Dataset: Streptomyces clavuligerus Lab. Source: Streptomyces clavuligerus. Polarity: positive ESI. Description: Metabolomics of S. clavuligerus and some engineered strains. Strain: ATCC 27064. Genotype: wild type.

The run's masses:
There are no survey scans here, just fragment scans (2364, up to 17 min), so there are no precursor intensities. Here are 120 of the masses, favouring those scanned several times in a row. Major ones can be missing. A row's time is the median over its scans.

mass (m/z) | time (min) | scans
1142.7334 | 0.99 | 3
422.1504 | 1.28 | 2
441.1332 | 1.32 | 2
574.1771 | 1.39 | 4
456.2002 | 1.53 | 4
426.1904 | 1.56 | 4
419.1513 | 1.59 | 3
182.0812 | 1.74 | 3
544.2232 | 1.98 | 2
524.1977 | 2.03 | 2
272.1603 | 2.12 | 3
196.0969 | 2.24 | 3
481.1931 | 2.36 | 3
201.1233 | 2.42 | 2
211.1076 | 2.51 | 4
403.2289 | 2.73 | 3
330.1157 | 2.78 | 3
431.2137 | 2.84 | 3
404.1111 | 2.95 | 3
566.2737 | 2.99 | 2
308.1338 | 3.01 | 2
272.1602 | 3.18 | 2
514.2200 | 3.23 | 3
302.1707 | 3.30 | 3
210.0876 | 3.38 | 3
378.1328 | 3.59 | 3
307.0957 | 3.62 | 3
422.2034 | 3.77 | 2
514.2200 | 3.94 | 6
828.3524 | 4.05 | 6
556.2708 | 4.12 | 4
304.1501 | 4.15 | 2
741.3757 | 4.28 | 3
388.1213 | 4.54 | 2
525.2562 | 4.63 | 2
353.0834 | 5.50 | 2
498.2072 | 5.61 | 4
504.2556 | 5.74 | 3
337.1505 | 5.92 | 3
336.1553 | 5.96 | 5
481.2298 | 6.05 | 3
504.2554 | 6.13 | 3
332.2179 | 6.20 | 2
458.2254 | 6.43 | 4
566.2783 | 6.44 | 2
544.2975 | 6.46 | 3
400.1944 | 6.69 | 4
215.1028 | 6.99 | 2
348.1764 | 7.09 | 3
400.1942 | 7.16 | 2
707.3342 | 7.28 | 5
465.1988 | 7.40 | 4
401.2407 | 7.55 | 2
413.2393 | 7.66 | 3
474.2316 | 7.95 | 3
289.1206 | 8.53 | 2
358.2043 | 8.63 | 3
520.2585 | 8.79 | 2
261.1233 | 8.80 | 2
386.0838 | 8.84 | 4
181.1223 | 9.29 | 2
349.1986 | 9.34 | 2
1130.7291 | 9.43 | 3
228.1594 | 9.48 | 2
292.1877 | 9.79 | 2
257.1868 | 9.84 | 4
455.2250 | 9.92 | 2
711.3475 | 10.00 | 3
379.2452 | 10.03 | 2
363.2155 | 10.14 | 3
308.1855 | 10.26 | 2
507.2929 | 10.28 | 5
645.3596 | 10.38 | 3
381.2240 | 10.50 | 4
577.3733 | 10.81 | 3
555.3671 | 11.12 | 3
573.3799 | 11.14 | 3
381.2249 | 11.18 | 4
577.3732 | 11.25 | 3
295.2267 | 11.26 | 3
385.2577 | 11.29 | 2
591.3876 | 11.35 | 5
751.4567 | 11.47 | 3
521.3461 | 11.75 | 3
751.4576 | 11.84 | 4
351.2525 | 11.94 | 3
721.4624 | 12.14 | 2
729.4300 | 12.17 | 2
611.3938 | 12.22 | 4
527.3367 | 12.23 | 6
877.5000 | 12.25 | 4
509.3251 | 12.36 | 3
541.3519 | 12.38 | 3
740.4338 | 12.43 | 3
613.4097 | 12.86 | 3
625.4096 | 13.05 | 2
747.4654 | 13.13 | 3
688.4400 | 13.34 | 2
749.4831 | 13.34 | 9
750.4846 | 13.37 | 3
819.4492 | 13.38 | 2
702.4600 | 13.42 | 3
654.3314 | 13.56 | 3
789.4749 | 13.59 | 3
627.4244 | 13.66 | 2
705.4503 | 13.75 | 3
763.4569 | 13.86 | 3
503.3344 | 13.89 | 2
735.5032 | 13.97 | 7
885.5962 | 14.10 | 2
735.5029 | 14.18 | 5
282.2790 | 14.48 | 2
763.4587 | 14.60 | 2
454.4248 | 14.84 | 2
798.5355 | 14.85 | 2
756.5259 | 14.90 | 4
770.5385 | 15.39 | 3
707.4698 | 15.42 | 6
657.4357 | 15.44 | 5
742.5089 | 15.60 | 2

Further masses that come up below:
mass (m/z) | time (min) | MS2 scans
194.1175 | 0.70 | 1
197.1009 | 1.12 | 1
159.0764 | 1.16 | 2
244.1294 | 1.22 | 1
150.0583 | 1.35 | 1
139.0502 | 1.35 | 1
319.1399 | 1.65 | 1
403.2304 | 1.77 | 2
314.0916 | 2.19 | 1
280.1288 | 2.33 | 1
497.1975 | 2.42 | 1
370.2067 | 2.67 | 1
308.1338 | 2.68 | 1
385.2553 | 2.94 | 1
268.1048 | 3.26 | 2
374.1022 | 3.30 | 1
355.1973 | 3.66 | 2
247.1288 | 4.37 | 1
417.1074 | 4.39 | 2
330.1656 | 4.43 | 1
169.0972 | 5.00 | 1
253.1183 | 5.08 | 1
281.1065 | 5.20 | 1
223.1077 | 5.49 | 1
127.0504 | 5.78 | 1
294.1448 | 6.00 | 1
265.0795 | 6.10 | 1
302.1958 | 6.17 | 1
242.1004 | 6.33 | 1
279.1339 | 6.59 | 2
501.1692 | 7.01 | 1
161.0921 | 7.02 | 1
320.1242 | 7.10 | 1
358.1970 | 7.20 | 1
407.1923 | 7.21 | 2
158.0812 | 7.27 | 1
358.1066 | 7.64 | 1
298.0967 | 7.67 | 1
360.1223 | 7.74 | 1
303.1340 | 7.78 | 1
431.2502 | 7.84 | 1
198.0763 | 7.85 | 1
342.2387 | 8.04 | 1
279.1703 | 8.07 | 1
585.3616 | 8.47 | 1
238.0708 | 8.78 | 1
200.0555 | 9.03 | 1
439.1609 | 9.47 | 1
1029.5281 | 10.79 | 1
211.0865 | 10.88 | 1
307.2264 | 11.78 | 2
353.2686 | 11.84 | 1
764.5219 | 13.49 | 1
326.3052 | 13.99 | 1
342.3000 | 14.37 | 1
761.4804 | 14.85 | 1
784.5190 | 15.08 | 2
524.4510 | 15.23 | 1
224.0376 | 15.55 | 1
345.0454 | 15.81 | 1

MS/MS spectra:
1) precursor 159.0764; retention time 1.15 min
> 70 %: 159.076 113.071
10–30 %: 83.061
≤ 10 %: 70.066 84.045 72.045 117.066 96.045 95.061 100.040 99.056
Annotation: Putatively 5-hydroxyectoine (C6H10N2O3, [M+H]+): N1=C(C)NCC(O)C1C(=O)O.
Annotated peaks:
m/z 72.045 C3H6NO+ (C3H5NO2 lost)
m/z 83.061 C4H7N2+ (C2H4O3 lost)
m/z 84.045 C4H6NO+ (C2H5NO2 lost)
m/z 95.061 C5H7N2+ (CH2O2 + H2O lost)
m/z 96.045 C5H6NO+ (CH5NO2 lost)
m/z 99.056 C4H7N2O+ (C2H4O2 lost)
m/z 100.040 C4H6NO2+ (C2H5NO lost)
m/z 113.071 C5H9N2O+ (CH2O2 lost)
m/z 117.066 C4H9N2O2+ (C2H2O lost)
m/z 159.076 precursor

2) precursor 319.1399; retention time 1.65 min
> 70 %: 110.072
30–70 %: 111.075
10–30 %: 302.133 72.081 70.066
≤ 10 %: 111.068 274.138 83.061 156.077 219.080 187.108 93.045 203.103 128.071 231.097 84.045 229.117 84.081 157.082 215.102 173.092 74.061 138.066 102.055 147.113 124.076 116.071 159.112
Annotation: [M+H]+ of C15H18N4O4; a weak lead is histidyltyrosine, NC(Cc1cnc[nH]1)C(=O)NC(Cc1ccc(O)cc1)C(=O)O or something close to it. Class: Carboxylic acids and derivatives.
Annotated peaks:
m/z 70.066 C4H8N+
m/z 72.081 C4H10N+
m/z 83.061 C4H7N2+
m/z 93.045 C5H5N2+
m/z 110.072 C5H8N3+
m/z 128.071 C6H10NO2+
m/z 156.077 C6H10N3O2+
m/z 187.108 C8H15N2O3+
m/z 203.103 C8H15N2O4+

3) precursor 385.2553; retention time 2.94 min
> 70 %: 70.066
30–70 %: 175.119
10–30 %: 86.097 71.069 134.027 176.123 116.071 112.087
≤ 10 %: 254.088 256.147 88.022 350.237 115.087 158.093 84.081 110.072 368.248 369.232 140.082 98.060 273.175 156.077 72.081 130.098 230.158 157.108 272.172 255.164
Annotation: Likely Ile-Pro-Arg, CCC(C)C(N)C(=O)N1CCCC1C(=O)NC(CCCN=C(N)N)C(=O)O or a close isomer (C17H32N6O4, [M+H]+).
Annotated peaks:
m/z 70.066 C4H8N+
m/z 72.081 C4H10N+
m/z 84.081 C5H10N+
m/z 86.097 C5H12N+
m/z 98.060 C5H8NO+
m/z 110.072 C5H8N3+
m/z 112.087 C5H10N3+
m/z 115.087 C5H11N2O+
m/z 116.071 C5H10NO2+
m/z 130.098 C5H12N3O+
m/z 140.082 C6H10N3O+
m/z 156.077 C6H10N3O2+
m/z 157.108 C6H13N4O+
m/z 158.093 C6H12N3O2+
m/z 175.119 C6H15N4O2+

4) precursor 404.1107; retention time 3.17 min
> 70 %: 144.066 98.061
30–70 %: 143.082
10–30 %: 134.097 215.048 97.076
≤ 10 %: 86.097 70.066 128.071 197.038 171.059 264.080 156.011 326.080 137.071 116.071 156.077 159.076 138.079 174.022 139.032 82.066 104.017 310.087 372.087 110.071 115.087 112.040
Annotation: [M+H]+ of C15H21N3O8S; a weak lead is COC1(NC(=O)CCCC(N)C(=O)O)C(=O)N2C(C(=O)O)=C(CO)CSC21 or something close to it.
Structure candidates for C15H21N3O8S [M+H]+, most likely first:
32% COC1(NC(=O)CCCC(N)C(=O)O)C(=O)N2C(C(=O)O)=C(CO)CSC21
68% something else
Annotated peaks:
m/z 70.066 C4H8N+
m/z 86.097 C5H12N+
m/z 97.076 C5H9N2+
m/z 98.061 C5H8NO+
m/z 128.071 C6H10NO2+
m/z 134.097 C9H12N+
m/z 137.071 C7H9N2O+
m/z 143.082 C6H11N2O2+
m/z 144.066 C6H10NO3+
m/z 156.011 C6H6NO2S+
m/z 171.059 C7H11N2OS+
m/z 197.038 C8H9N2O2S+
m/z 215.048 C8H11N2O3S+
m/z 264.080 C12H14N3O2S+
m/z 326.080 C13H16N3O5S+ (C2H6O3 lost)

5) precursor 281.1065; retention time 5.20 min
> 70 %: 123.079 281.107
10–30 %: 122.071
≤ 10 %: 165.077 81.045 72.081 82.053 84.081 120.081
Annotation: [M+H]+ of C12H16N4O2S; best candidate, uncertain: Cc1ncc(Cn2c(C)c(CCO)sc2=O)c(N)n1.
Structure candidates for C12H16N4O2S [M+H]+, most likely first:
66% Cc1ncc(Cn2c(C)c(CCO)sc2=O)c(N)n1
34% something else
Annotated peaks:
m/z 81.045 C4H5N2+
m/z 122.071 C6H8N3+
m/z 123.079 C6H9N3+•
m/z 165.077 C7H9N4O+
m/z 281.107 precursor

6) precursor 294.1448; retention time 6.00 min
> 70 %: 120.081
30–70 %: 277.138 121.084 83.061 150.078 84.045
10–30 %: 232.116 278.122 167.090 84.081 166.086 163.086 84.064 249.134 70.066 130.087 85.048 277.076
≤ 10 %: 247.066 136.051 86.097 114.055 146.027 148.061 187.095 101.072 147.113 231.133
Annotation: [M+H]+ of C14H19N3O4; a weak lead is Gln-Phe, NC(=O)CCC(N)C(=O)NC(Cc1ccccc1)C(=O)O or something close to it. Class: Carboxylic acids and derivatives.
Structure candidates for C14H19N3O4 [M+H]+, most likely first:
40% Gln-Phe, NC(=O)CCC(N)C(=O)NC(Cc1ccccc1)C(=O)O
60% something else
Annotated peaks:
m/z 70.066 C4H8N+
m/z 83.061 C4H7N2+
m/z 84.045 C4H6NO+
m/z 84.081 C5H10N+
m/z 86.097 C5H12N+
m/z 101.072 C4H9N2O+
m/z 114.055 C5H8NO2+
m/z 120.081 C8H10N+
m/z 130.087 C6H12NO2+
m/z 136.051 C6H6N3O+
m/z 147.113 C6H15N2O2+
m/z 148.061 C5H10NO4+
m/z 163.086 C9H11N2O+
m/z 166.086 C9H12NO2+

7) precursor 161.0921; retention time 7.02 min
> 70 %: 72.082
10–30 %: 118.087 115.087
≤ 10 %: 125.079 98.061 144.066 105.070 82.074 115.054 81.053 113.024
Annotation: [M+H]+ of C6H12N2O3, probably N-carbamoyl-valine, CC(C)C(NC(N)=O)C(=O)O.
Structure candidates for C6H12N2O3 [M+H]+, most likely first:
78% N-carbamoyl-valine, CC(C)C(NC(N)=O)C(=O)O
22% something else
Annotated peaks:
m/z 72.082 C4H10N+ valine immonium
m/z 115.087 C5H11N2O+ (CH2O2 lost)
m/z 118.087 C5H12NO2+ (HNCO lost)

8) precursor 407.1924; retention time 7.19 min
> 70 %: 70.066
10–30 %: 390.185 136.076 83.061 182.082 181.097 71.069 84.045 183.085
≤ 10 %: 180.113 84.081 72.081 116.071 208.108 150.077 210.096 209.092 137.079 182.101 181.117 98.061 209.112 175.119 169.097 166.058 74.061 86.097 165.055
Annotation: [M+H]+ of C19H26N4O6; a weak lead is Gln-Pro-Tyr, NC(=O)CCC(N)C(=O)N1CCCC1C(=O)NC(Cc1ccc(O)cc1)C(=O)O or something close to it.
Structure candidates for C19H26N4O6 [M+H]+, most likely first:
20% Gln-Pro-Tyr, NC(=O)CCC(N)C(=O)N1CCCC1C(=O)NC(Cc1ccc(O)cc1)C(=O)O
80% something else
Annotated peaks:
m/z 70.066 C4H8N+
m/z 72.081 C4H10N+
m/z 74.061 C3H8NO+
m/z 83.061 C4H7N2+
m/z 84.045 C4H6NO+
m/z 84.081 C5H10N+
m/z 86.097 C5H12N+
m/z 98.061 C5H8NO+
m/z 116.071 C5H10NO2+
m/z 136.076 C8H10NO+
m/z 150.077 C5H12NO4+
m/z 165.055 C9H9O3+
m/z 169.097 C8H13N2O2+
m/z 175.119 C6H15N4O2+
m/z 180.113 C9H14N3O+
m/z 181.097 C9H13N2O2+
m/z 182.082 C9H12NO3+
m/z 208.108 C10H14N3O2+
m/z 209.092 C10H13N2O3+

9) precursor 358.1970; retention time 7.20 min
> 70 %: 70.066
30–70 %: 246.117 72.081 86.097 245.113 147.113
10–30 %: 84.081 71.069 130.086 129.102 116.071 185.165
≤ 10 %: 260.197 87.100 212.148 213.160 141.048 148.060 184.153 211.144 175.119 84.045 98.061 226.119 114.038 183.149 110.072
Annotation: [M+H]+ of C16H27N3O6; a weak lead is Ile-Pro-Glu, CCC(C)C(N)C(=O)N1CCCC1C(=O)NC(CCC(=O)O)C(=O)O or something close to it.
Structure candidates for C16H27N3O6 [M+H]+, most likely first:
8% Ile-Pro-Glu, CCC(C)C(N)C(=O)N1CCCC1C(=O)NC(CCC(=O)O)C(=O)O
4% Leu-Pro-Glu, CC(C)CC(N)C(=O)N1CCCC1C(=O)NC(CCC(=O)O)C(=O)O
88% something else
Annotated peaks:
m/z 70.066 C4H8N+
m/z 72.081 C4H10N+
m/z 84.081 C5H10N+
m/z 86.097 C5H12N+
m/z 116.071 C5H10NO2+
m/z 129.102 C6H13N2O+
m/z 130.086 C6H12NO2+
m/z 147.113 C6H15N2O2+
m/z 185.165 C10H21N2O+
m/z 213.160 C11H21N2O2+
m/z 245.113 C10H17N2O5+
m/z 260.197 C12H26N3O3+ (C4H2O3 lost)

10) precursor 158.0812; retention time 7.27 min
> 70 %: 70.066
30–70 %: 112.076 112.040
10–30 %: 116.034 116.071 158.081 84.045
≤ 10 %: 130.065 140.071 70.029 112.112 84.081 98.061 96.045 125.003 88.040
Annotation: [M+H]+ of C7H11NO3, probably N-acetylproline, CC(=O)N1CCCC1C(=O)O. Class: Carboxylic acids and derivatives.
Structure candidates for C7H11NO3 [M+H]+, most likely first:
79% N-acetylproline, CC(=O)N1CCCC1C(=O)O
21% something else
Annotated peaks:
m/z 70.029 C3H4NO+ (C4H8O2 lost)
m/z 70.066 C4H8N+ pyrrolinium (proline/pyrrolidine immonium)
m/z 84.045 C4H6NO+ (C3H6O2 lost)
m/z 112.040 C5H6NO2+ (C2H6O lost)
m/z 112.076 C6H10NO+ (CH2O2 lost)
m/z 116.034 C4H6NO3+ (C3H6 lost)
m/z 116.071 C5H10NO2+ (C2H2O lost)
m/z 140.071 C7H10NO2+ (H2O lost)
m/z 158.081 precursor

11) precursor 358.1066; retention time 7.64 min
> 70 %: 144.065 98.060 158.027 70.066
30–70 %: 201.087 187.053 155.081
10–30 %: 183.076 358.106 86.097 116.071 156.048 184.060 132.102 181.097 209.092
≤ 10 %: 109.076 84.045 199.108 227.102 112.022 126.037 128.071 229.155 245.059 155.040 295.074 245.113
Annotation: [M+H]+ of C14H19N3O6S; best candidate, uncertain: Deacetoxycephalosporin C, CC1=C(C(=O)O)N2C(=O)C(NC(=O)CCCC(N)C(=O)O)C2SC1.
Structure candidates for C14H19N3O6S [M+H]+, most likely first:
56% Deacetoxycephalosporin C, CC1=C(C(=O)O)N2C(=O)C(NC(=O)CCCC(N)C(=O)O)C2SC1
3% CC1=CN2C(=O)C(NC(=O)CCCC(N)C(=O)O)C2SC1C(=O)O
41% something else
Annotated peaks:
m/z 70.066 C4H8N+
m/z 84.045 C4H6NO+
m/z 86.097 C5H12N+
m/z 98.060 C5H8NO+
m/z 109.076 C6H9N2+
m/z 112.022 C5H6NS+
m/z 116.071 C5H10NO2+
m/z 126.037 C6H8NS+
m/z 128.071 C6H10NO2+
m/z 132.102 C6H14NO2+
m/z 144.065 C6H10NO3+
m/z 155.081 C7H11N2O2+
m/z 156.048 C7H10NOS+
m/z 158.027 C6H8NO2S+
m/z 181.097 C9H13N2O2+
m/z 183.076 C8H11N2O3+
m/z 184.060 C8H10NO4+
m/z 187.053 C7H11N2O2S+
m/z 199.108 C9H15N2O3+
m/z 201.087 C8H13N2O4+
m/z 209.092 C10H13N2O3+
m/z 227.102 C10H15N2O4+
m/z 245.059 C9H13N2O4S+
m/z 245.113 C10H17N2O5+
m/z 295.074 C13H15N2O4S+ (CH5NO2 lost)
m/z 358.106 precursor

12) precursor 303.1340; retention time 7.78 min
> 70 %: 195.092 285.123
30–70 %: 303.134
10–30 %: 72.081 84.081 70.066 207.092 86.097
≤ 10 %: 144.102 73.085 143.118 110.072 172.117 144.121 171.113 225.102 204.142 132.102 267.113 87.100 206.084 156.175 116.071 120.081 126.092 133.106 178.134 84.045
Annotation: [M+H]+ of C16H18N2O4; best candidate, uncertain: Aspergillspin B, OCC(O)C(O)CC(O)c1nccc2c1[nH]c1ccccc12.
Structure candidates for C16H18N2O4 [M+H]+, most likely first:
65% Aspergillspin B, OCC(O)C(O)CC(O)c1nccc2c1[nH]c1ccccc12
35% something else
Annotated peaks:
m/z 70.066 C4H8N+
m/z 72.081 C4H10N+
m/z 84.081 C5H10N+
m/z 86.097 C5H12N+
m/z 132.102 C6H14NO2+
m/z 144.102 C7H14NO2+
m/z 171.113 C8H15N2O2+
m/z 195.092 C13H11N2+
m/z 207.092 C14H11N2+
m/z 225.102 C14H13N2O+ (C2H6O3 lost)
m/z 285.123 C16H17N2O3+ (H2O lost)
m/z 303.134 precursor

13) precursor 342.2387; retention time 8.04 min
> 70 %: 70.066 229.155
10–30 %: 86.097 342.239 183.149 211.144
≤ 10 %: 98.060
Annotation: C17H31N3O4, seen as [M+H]+. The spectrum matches diprotin A, CCC(C)C(N)C(=O)N1CCCC1C(=O)NC(C(=O)O)C(C)CC (MSI level 2). Regioisomers cannot be ruled out by MS2.
Annotated peaks:
m/z 70.066 C4H8N+
m/z 86.097 C5H12N+
m/z 98.060 C5H8NO+
m/z 183.149 C10H19N2O+
m/z 211.144 C11H19N2O2+
m/z 229.155 C11H21N2O3+
m/z 342.239 precursor

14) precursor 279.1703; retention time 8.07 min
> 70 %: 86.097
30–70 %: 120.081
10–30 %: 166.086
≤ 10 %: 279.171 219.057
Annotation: [M+H]+ of C15H22N2O3; a weak lead is H-Leu-Phe-OH, CC(C)CC(N)C(=O)NC(Cc1ccccc1)C(=O)O or something close to it.
Annotated peaks:
m/z 86.097 C5H12N+
m/z 120.081 C8H10N+
m/z 166.086 C9H12NO2+
m/z 279.171 precursor

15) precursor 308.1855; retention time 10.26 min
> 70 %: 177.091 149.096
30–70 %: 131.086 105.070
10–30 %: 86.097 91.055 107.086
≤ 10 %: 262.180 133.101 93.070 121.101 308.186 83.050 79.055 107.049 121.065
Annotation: C17H25NO4, seen as [M+H]+. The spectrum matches C-7-methyl substituted CFA-Ile, CCC(C)C(NC(=O)C1=CC(C)CC2C(=O)CCC12)C(=O)O (MSI level 2). Regioisomers cannot be ruled out by MS2.
Annotated peaks:
m/z 79.055 C6H7+
m/z 83.050 C5H7O+
m/z 86.097 C5H12N+
m/z 91.055 C7H7+
m/z 93.070 C7H9+
m/z 105.070 C8H9+
m/z 107.049 C7H7O+
m/z 107.086 C8H11+
m/z 121.065 C8H9O+
m/z 121.101 C9H13+
m/z 131.086 C10H11+
m/z 133.101 C10H13+
m/z 149.096 C10H13O+
m/z 177.091 C11H13O2+
m/z 262.180 C16H24NO2+ (CH2O2 lost)
m/z 308.186 precursor

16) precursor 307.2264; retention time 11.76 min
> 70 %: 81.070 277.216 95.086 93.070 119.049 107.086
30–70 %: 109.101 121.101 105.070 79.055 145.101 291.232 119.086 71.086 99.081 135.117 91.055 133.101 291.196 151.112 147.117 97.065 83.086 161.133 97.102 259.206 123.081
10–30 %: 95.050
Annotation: A weak lead: MG 16:3, C19H32O4, [M+H-H2O]+.
Annotated peaks:
m/z 71.086 C5H11+
m/z 79.055 C6H7+
m/z 81.070 C6H9+
m/z 83.086 C6H11+
m/z 91.055 C7H7+
m/z 93.070 C7H9+
m/z 95.050 C6H7O+
m/z 95.086 C7H11+
m/z 97.065 C6H9O+
m/z 97.102 C7H13+
m/z 99.081 C6H11O+
m/z 105.070 C8H9+
m/z 107.086 C8H11+
m/z 109.101 C8H13+
m/z 119.049 C8H7O+
m/z 119.086 C9H11+
m/z 121.101 C9H13+
m/z 123.081 C8H11O+
m/z 133.101 C10H13+
m/z 135.117 C10H15+
m/z 145.101 C11H13+
m/z 147.117 C11H15+
m/z 151.112 C10H15O+
m/z 161.133 C12H17+
m/z 259.206 C18H27O+ (CH4O2 lost)
m/z 277.216 C18H29O2+ (CH2O lost)
m/z 291.196 C18H27O3+ (CH4 lost)

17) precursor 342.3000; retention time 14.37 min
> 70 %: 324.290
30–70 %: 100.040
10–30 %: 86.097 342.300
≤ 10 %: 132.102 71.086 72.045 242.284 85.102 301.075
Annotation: Likely 4-(hexadecylamino)-4-oxobutanoic acid, CCCCCCCCCCCCCCCCNC(=O)CCC(=O)O or a close isomer (C20H39NO3, [M+H]+).
Annotated peaks:
m/z 71.086 C5H11+
m/z 72.045 C3H6NO+
m/z 85.102 C6H13+
m/z 86.097 C5H12N+
m/z 100.040 C4H6NO2+
m/z 132.102 C6H14NO2+
m/z 242.284 C16H36N+
m/z 324.290 C20H38NO2+ (H2O lost)
m/z 342.300 precursor

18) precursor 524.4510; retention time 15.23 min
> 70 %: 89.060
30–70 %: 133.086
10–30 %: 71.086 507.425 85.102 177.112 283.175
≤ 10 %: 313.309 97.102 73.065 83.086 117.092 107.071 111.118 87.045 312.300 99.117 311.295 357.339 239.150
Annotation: [M+NH4]+ of C28H58O7; a weak lead is CCCCCCCCCCCCCCCCOCCOCCOCCOCCOCCOCCO or something close to it. Class: Organooxygen compounds.
Annotated peaks:
m/z 71.086 C5H11+
m/z 73.065 C4H9O+
m/z 83.086 C6H11+
m/z 85.102 C6H13+
m/z 97.102 C7H13+
m/z 283.175 C12H27O7+
m/z 507.425 C28H59O7+ (NH3 lost)

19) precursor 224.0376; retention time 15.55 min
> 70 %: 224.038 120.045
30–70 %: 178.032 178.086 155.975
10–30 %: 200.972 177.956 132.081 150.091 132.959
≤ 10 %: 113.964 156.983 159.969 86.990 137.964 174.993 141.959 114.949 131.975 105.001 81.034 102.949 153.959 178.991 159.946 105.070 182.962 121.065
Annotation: [M+H]+ of C10H9NO3S; best candidate, uncertain: Dihydroaeruginoic acid, O=C(O)C1CSC(c2ccccc2O)=N1. Class: Carboxylic acids and derivatives.
Structure candidates for C10H9NO3S [M+H]+, most likely first:
65% Dihydroaeruginoic acid, O=C(O)C1CSC(c2ccccc2O)=N1
4% O=C(O)C1CN=C(c2ccc(O)cc2)S1
3% O=C(O)C1CN=C(c2ccccc2O)S1
28% something else
Annotated peaks:
m/z 81.034 C5H5O+
m/z 86.990 C3H3OS+
m/z 105.001 C3H5O2S+
m/z 113.964 C3NO2S+
m/z 120.045 C7H6NO+
m/z 131.975 C3H2NO3S+ (C7H8 lost)
m/z 132.081 C9H10N+ (CO3S lost)
m/z 141.959 C4NO3S+ (C6H10 lost)
m/z 178.032 C9H8NOS+ (CH2O2 lost)
m/z 224.038 precursor

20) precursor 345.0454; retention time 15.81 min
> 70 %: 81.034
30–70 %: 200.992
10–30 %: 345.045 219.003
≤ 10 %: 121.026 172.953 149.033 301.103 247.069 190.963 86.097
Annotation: [M+Na]+ of Thymidine 5'-monophosphate (C10H15N2O8P); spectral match. Cc1cn(C2CC(O)C(COP(=O)(O)O)O2)c(=O)[nH]c1=O.
Annotated peaks:
m/z 81.034 C5H5O+
m/z 121.026 C5H6NaO2+
m/z 149.033 C5H6N2NaO2+
m/z 200.992 C5H7NaO5P+
m/z 219.003 C5H9NaO6P+
m/z 247.069 C10H12N2NaO4+ (H3PO4 lost)
m/z 345.045 precursor

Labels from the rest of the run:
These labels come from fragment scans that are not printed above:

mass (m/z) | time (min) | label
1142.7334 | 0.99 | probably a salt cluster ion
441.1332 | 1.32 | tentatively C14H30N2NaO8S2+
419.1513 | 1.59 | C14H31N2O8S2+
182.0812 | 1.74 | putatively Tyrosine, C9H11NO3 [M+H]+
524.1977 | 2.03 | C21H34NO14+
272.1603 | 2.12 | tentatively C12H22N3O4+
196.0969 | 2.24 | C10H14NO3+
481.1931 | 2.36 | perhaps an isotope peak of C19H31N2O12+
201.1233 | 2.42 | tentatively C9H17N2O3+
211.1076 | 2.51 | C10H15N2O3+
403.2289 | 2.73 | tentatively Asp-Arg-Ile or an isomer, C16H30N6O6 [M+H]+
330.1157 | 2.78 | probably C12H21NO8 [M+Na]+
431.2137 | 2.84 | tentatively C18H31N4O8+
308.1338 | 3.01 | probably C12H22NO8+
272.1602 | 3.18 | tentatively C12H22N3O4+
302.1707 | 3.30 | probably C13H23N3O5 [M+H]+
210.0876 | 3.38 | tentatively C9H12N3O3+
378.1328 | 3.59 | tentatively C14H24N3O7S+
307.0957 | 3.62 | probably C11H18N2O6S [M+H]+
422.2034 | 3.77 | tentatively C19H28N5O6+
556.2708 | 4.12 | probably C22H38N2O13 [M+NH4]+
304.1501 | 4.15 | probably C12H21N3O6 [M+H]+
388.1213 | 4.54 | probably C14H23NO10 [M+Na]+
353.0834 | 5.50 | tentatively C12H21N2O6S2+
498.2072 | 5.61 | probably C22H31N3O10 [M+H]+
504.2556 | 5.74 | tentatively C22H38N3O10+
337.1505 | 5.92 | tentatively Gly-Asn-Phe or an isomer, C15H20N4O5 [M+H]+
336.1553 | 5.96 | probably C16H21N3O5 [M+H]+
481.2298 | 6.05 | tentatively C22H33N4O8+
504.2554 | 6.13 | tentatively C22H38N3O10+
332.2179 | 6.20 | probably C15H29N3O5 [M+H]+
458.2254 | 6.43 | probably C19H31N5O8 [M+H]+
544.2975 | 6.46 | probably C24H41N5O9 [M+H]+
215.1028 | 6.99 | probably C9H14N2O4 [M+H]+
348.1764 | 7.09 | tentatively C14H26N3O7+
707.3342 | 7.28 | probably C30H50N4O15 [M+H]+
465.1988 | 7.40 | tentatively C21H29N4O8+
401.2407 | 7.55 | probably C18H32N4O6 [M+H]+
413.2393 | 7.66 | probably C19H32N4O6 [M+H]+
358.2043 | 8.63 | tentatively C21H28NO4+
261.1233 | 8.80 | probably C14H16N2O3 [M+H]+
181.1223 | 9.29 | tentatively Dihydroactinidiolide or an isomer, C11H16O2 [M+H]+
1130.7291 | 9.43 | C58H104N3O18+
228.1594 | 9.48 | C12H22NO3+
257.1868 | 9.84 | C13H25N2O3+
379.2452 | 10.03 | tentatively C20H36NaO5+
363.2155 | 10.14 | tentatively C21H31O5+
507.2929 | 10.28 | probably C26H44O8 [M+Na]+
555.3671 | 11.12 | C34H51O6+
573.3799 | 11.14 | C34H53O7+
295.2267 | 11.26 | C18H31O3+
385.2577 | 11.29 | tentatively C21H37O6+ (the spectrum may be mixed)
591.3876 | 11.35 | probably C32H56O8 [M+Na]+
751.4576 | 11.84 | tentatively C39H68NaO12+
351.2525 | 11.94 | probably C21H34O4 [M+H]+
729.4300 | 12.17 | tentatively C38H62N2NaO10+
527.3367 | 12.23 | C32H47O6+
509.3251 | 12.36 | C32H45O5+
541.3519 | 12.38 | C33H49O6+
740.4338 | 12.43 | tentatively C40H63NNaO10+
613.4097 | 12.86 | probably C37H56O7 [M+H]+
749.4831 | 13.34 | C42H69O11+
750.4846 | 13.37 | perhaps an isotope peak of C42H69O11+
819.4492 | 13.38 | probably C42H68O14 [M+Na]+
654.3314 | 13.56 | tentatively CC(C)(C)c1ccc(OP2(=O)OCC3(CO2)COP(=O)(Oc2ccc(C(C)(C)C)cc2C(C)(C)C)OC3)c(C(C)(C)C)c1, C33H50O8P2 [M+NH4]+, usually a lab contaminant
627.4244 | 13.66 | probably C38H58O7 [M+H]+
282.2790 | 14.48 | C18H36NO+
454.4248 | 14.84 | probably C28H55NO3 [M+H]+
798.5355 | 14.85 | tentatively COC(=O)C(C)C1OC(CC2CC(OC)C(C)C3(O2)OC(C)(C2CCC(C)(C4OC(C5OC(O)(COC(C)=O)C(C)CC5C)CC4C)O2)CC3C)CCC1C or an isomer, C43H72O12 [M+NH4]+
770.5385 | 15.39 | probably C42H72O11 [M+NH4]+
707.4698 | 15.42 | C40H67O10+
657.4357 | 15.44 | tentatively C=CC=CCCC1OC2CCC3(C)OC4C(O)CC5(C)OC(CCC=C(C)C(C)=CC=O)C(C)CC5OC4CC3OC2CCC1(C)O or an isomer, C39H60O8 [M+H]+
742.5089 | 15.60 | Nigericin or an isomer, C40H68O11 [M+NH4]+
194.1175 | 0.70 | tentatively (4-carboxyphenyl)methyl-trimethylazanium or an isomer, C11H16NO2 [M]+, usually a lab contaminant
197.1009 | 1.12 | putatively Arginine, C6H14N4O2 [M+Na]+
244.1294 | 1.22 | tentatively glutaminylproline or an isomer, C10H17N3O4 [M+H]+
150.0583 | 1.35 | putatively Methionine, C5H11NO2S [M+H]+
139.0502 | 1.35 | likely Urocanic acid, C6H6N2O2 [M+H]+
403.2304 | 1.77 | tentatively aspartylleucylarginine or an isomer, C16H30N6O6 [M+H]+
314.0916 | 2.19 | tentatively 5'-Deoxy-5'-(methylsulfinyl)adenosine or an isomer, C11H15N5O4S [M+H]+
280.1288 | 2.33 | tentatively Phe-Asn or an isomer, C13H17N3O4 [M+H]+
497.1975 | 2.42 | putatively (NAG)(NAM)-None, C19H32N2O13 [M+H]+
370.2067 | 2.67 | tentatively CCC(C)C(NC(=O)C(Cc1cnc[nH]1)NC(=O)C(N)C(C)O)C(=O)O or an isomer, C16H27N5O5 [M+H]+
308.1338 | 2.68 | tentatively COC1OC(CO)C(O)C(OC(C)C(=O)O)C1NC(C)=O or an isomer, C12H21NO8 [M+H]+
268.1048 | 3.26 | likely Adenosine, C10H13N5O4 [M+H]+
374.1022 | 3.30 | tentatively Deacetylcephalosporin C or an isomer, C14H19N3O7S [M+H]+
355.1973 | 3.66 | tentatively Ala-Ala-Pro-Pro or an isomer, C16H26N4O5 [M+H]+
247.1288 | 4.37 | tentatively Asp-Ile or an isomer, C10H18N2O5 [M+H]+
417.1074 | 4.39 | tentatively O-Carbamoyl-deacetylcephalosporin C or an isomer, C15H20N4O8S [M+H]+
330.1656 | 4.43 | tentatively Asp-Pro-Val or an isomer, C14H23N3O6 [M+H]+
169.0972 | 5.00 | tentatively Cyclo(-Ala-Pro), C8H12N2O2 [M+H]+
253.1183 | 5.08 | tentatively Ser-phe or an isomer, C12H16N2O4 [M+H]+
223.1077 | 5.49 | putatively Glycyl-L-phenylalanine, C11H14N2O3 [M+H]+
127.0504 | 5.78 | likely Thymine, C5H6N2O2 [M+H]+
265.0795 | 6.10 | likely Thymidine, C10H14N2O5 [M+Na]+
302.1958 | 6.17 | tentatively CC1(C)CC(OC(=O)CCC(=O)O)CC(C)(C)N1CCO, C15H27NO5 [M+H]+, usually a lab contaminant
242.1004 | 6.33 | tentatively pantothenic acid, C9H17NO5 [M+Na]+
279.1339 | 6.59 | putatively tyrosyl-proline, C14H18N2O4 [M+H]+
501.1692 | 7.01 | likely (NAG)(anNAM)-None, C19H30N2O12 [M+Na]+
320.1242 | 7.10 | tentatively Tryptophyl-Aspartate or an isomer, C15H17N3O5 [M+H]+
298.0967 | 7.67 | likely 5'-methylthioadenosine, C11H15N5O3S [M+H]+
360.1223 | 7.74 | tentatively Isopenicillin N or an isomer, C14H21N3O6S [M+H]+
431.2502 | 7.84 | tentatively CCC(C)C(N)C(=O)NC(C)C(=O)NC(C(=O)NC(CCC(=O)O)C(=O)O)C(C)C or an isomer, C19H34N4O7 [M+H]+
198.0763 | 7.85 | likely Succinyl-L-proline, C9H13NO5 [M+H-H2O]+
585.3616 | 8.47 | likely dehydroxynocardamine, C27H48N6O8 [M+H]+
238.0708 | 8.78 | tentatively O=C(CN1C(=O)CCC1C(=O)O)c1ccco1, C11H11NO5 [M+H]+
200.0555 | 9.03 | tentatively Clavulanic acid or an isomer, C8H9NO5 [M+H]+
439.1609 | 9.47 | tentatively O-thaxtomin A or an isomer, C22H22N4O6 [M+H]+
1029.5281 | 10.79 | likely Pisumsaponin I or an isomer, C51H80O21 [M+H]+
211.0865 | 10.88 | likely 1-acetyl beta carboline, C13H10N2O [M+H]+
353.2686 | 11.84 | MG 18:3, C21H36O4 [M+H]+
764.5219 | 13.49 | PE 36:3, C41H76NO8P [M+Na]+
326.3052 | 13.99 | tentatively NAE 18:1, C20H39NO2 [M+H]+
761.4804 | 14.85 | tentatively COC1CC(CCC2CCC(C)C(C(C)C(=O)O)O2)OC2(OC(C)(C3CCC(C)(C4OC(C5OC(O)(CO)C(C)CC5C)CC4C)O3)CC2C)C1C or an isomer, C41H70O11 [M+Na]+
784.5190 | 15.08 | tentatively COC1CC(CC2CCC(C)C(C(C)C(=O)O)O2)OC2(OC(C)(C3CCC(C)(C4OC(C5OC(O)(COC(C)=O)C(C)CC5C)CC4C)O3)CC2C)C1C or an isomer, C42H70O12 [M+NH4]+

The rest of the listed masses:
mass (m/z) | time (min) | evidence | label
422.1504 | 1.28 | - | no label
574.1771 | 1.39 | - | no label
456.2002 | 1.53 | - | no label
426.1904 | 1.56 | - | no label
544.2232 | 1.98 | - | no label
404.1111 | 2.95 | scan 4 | tentatively COC1(NC(=O)CCCC(N)C(=O)O)C(=O)N2C(C(=O)O)=C(CO)CSC21 or an isomer, C15H21N3O8S [M+H]+
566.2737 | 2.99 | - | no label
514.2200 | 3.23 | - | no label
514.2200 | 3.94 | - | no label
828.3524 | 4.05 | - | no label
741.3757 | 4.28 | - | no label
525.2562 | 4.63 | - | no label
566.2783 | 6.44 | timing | probably [M+Na]+ of the molecule that gives 544.2975 (C24H41N5O9)
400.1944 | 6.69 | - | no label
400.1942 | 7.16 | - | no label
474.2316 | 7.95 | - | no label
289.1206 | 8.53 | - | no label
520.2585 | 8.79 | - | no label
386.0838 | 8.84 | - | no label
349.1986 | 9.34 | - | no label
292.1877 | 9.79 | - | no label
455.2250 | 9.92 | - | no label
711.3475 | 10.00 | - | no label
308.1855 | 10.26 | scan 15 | putatively C-7-methyl substituted CFA-Ile or an isomer, C17H25NO4 [M+H]+
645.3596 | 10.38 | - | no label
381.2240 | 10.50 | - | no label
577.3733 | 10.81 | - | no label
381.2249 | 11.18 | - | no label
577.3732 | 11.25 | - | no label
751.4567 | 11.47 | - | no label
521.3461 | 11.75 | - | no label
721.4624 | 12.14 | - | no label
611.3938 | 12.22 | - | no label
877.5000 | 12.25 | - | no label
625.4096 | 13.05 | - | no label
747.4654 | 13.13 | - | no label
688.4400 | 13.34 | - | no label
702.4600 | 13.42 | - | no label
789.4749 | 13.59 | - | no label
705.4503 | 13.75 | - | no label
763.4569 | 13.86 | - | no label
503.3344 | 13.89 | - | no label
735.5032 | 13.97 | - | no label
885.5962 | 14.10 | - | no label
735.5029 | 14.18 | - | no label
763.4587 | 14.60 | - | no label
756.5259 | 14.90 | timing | probably [M+NH4]+ of the molecule that gives 761.4804 (C41H70O11)
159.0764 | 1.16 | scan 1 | putatively 5-hydroxyectoine, C6H10N2O3 [M+H]+
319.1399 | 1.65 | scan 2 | tentatively histidyltyrosine or an isomer, C15H18N4O4 [M+H]+
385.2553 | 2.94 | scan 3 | likely Ile-Pro-Arg or an isomer, C17H32N6O4 [M+H]+
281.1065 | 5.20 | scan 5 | tentatively Cc1ncc(Cn2c(C)c(CCO)sc2=O)c(N)n1, C12H16N4O2S [M+H]+
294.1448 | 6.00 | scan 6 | tentatively Gln-Phe or an isomer, C14H19N3O4 [M+H]+
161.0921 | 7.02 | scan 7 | likely N-carbamoyl-valine, C6H12N2O3 [M+H]+
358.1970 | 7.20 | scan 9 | tentatively Ile-Pro-Glu or an isomer, C16H27N3O6 [M+H]+
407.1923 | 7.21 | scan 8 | tentatively Gln-Pro-Tyr or an isomer, C19H26N4O6 [M+H]+
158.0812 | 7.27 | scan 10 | likely N-acetylproline, C7H11NO3 [M+H]+
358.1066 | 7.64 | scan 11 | tentatively Deacetoxycephalosporin C, C14H19N3O6S [M+H]+
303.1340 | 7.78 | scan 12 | tentatively Aspergillspin B, C16H18N2O4 [M+H]+
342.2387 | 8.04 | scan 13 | putatively diprotin A or an isomer, C17H31N3O4 [M+H]+
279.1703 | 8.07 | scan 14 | tentatively H-Leu-Phe-OH or an isomer, C15H22N2O3 [M+H]+
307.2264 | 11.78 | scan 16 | tentatively MG 16:3, C19H32O4 [M+H-H2O]+
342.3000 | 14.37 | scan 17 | likely 4-(hexadecylamino)-4-oxobutanoic acid or an isomer, C20H39NO3 [M+H]+
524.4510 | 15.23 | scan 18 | tentatively CCCCCCCCCCCCCCCCOCCOCCOCCOCCOCCOCCO or an isomer, C28H58O7 [M+NH4]+, usually a lab contaminant
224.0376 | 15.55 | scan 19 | tentatively Dihydroaeruginoic acid, C10H9NO3S [M+H]+
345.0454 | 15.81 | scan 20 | putatively Thymidine 5'-monophosphate, C10H15N2O8P [M+Na]+

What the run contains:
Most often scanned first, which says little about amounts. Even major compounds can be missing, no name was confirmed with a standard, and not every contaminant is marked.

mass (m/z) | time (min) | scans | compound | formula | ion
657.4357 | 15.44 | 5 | tentatively C=CC=CCCC1OC2CCC3(C)OC4C(O)CC5(C)OC(CCC=C(C)C(C)=CC=O)C(C)CC5OC4CC3OC2CCC1(C)O or an isomer | C39H60O8 | [M+H]+
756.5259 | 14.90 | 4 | tentatively COC1CC(CCC2CCC(C)C(C(C)C(=O)O)O2)OC2(OC(C)(C3CCC(C)(C4OC(C5OC(O)(CO)C(C)CC5C)CC4C)O3)CC2C)C1C or an isomer | C41H70O11 | probably [M+NH4]+
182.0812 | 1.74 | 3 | putatively Tyrosine | C9H11NO3 | [M+H]+
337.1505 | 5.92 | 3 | tentatively Gly-Asn-Phe or an isomer | C15H20N4O5 | [M+H]+
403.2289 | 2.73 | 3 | tentatively Asp-Arg-Ile or an isomer | C16H30N6O6 | [M+H]+
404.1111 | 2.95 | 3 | tentatively COC1(NC(=O)CCCC(N)C(=O)O)C(=O)N2C(C(=O)O)=C(CO)CSC21 or an isomer | C15H21N3O8S | [M+H]+
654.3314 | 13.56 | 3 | tentatively CC(C)(C)c1ccc(OP2(=O)OCC3(CO2)COP(=O)(Oc2ccc(C(C)(C)C)cc2C(C)(C)C)OC3)c(C(C)(C)C)c1, usually a lab contaminant | C33H50O8P2 | [M+NH4]+
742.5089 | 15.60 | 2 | Nigericin or an isomer | C40H68O11 | [M+NH4]+
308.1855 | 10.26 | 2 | putatively C-7-methyl substituted CFA-Ile or an isomer | C17H25NO4 | [M+H]+
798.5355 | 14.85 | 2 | tentatively COC(=O)C(C)C1OC(CC2CC(OC)C(C)C3(O2)OC(C)(C2CCC(C)(C4OC(C5OC(O)(COC(C)=O)C(C)CC5C)CC4C)O2)CC3C)CCC1C or an isomer | C43H72O12 | [M+NH4]+
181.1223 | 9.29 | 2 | tentatively Dihydroactinidiolide or an isomer | C11H16O2 | [M+H]+
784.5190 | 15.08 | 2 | tentatively COC1CC(CC2CCC(C)C(C(C)C(=O)O)O2)OC2(OC(C)(C3CCC(C)(C4OC(C5OC(O)(COC(C)=O)C(C)CC5C)CC4C)O3)CC2C)C1C or an isomer | C42H70O12 | [M+NH4]+
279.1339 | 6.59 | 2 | putatively tyrosyl-proline | C14H18N2O4 | [M+H]+
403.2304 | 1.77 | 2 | tentatively aspartylleucylarginine or an isomer | C16H30N6O6 | [M+H]+
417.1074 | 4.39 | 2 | tentatively O-Carbamoyl-deacetylcephalosporin C or an isomer | C15H20N4O8S | [M+H]+
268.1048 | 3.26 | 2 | likely Adenosine | C10H13N5O4 | [M+H]+
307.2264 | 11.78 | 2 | tentatively MG 16:3 | C19H32O4 | [M+H-H2O]+
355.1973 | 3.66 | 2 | tentatively Ala-Ala-Pro-Pro or an isomer | C16H26N4O5 | [M+H]+
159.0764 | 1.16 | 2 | putatively 5-hydroxyectoine | C6H10N2O3 | [M+H]+
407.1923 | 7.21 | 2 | tentatively Gln-Pro-Tyr or an isomer | C19H26N4O6 | [M+H]+
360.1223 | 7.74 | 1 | tentatively Isopenicillin N or an isomer | C14H21N3O6S | [M+H]+
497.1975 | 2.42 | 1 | putatively (NAG)(NAM)-None | C19H32N2O13 | [M+H]+
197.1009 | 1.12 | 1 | putatively Arginine | C6H14N4O2 | [M+Na]+
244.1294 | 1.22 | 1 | tentatively glutaminylproline or an isomer | C10H17N3O4 | [M+H]+
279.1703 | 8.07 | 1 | tentatively H-Leu-Phe-OH or an isomer | C15H22N2O3 | [M+H]+
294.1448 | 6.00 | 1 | tentatively Gln-Phe or an isomer | C14H19N3O4 | [M+H]+
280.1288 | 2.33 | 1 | tentatively Phe-Asn or an isomer | C13H17N3O4 | [M+H]+
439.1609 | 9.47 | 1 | tentatively O-thaxtomin A or an isomer | C22H22N4O6 | [M+H]+
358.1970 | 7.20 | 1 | tentatively Ile-Pro-Glu or an isomer | C16H27N3O6 | [M+H]+
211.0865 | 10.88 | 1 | likely 1-acetyl beta carboline | C13H10N2O | [M+H]+
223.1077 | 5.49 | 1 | putatively Glycyl-L-phenylalanine | C11H14N2O3 | [M+H]+
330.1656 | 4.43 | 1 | tentatively Asp-Pro-Val or an isomer | C14H23N3O6 | [M+H]+
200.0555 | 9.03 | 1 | tentatively Clavulanic acid or an isomer | C8H9NO5 | [M+H]+
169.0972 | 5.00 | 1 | tentatively Cyclo(-Ala-Pro) | C8H12N2O2 | [M+H]+
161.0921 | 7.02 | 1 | likely N-carbamoyl-valine | C6H12N2O3 | [M+H]+
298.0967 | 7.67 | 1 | likely 5'-methylthioadenosine | C11H15N5O3S | [M+H]+
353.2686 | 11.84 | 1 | MG 18:3 | C21H36O4 | [M+H]+
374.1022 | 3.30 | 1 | tentatively Deacetylcephalosporin C or an isomer | C14H19N3O7S | [M+H]+
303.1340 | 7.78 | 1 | tentatively Aspergillspin B | C16H18N2O4 | [M+H]+
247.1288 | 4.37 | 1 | tentatively Asp-Ile or an isomer | C10H18N2O5 | [M+H]+
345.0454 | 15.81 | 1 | putatively Thymidine 5'-monophosphate | C10H15N2O8P | [M+Na]+
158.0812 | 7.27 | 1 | likely N-acetylproline | C7H11NO3 | [M+H]+
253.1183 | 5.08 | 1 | tentatively Ser-phe or an isomer | C12H16N2O4 | [M+H]+
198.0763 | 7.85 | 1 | likely Succinyl-L-proline | C9H13NO5 | [M+H-H2O]+
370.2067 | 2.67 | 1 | tentatively CCC(C)C(NC(=O)C(Cc1cnc[nH]1)NC(=O)C(N)C(C)O)C(=O)O or an isomer | C16H27N5O5 | [M+H]+
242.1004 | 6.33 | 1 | tentatively pantothenic acid | C9H17NO5 | [M+Na]+
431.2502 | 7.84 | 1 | tentatively CCC(C)C(N)C(=O)NC(C)C(=O)NC(C(=O)NC(CCC(=O)O)C(=O)O)C(C)C or an isomer | C19H34N4O7 | [M+H]+
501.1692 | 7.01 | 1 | likely (NAG)(anNAM)-None | C19H30N2O12 | [M+Na]+
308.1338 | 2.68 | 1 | tentatively COC1OC(CO)C(O)C(OC(C)C(=O)O)C1NC(C)=O or an isomer | C12H21NO8 | [M+H]+
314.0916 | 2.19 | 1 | tentatively 5'-Deoxy-5'-(methylsulfinyl)adenosine or an isomer | C11H15N5O4S | [M+H]+
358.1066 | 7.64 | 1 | tentatively Deacetoxycephalosporin C | C14H19N3O6S | [M+H]+
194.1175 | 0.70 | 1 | tentatively (4-carboxyphenyl)methyl-trimethylazanium or an isomer, usually a lab contaminant | C11H16NO2 | [M]+
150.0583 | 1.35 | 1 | putatively Methionine | C5H11NO2S | [M+H]+
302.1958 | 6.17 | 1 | tentatively CC1(C)CC(OC(=O)CCC(=O)O)CC(C)(C)N1CCO, usually a lab contaminant | C15H27NO5 | [M+H]+
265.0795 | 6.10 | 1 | likely Thymidine | C10H14N2O5 | [M+Na]+
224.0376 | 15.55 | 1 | tentatively Dihydroaeruginoic acid | C10H9NO3S | [M+H]+
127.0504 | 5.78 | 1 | likely Thymine | C5H6N2O2 | [M+H]+
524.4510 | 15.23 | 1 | tentatively CCCCCCCCCCCCCCCCOCCOCCOCCOCCOCCOCCO or an isomer, usually a lab contaminant | C28H58O7 | [M+NH4]+
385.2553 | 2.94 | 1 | likely Ile-Pro-Arg or an isomer | C17H32N6O4 | [M+H]+
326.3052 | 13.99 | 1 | tentatively NAE 18:1 | C20H39NO2 | [M+H]+
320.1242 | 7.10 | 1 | tentatively Tryptophyl-Aspartate or an isomer | C15H17N3O5 | [M+H]+
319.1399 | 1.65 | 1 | tentatively histidyltyrosine or an isomer | C15H18N4O4 | [M+H]+
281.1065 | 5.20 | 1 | tentatively Cc1ncc(Cn2c(C)c(CCO)sc2=O)c(N)n1 | C12H16N4O2S | [M+H]+
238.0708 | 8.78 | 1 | tentatively O=C(CN1C(=O)CCC1C(=O)O)c1ccco1 | C11H11NO5 | [M+H]+
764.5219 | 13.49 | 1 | PE 36:3 | C41H76NO8P | [M+Na]+
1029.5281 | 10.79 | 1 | likely Pisumsaponin I or an isomer | C51H80O21 | [M+H]+
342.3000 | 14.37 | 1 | likely 4-(hexadecylamino)-4-oxobutanoic acid or an isomer | C20H39NO3 | [M+H]+
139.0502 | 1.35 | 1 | likely Urocanic acid | C6H6N2O2 | [M+H]+
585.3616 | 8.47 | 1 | likely dehydroxynocardamine | C27H48N6O8 | [M+H]+
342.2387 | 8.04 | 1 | putatively diprotin A or an isomer | C17H31N3O4 | [M+H]+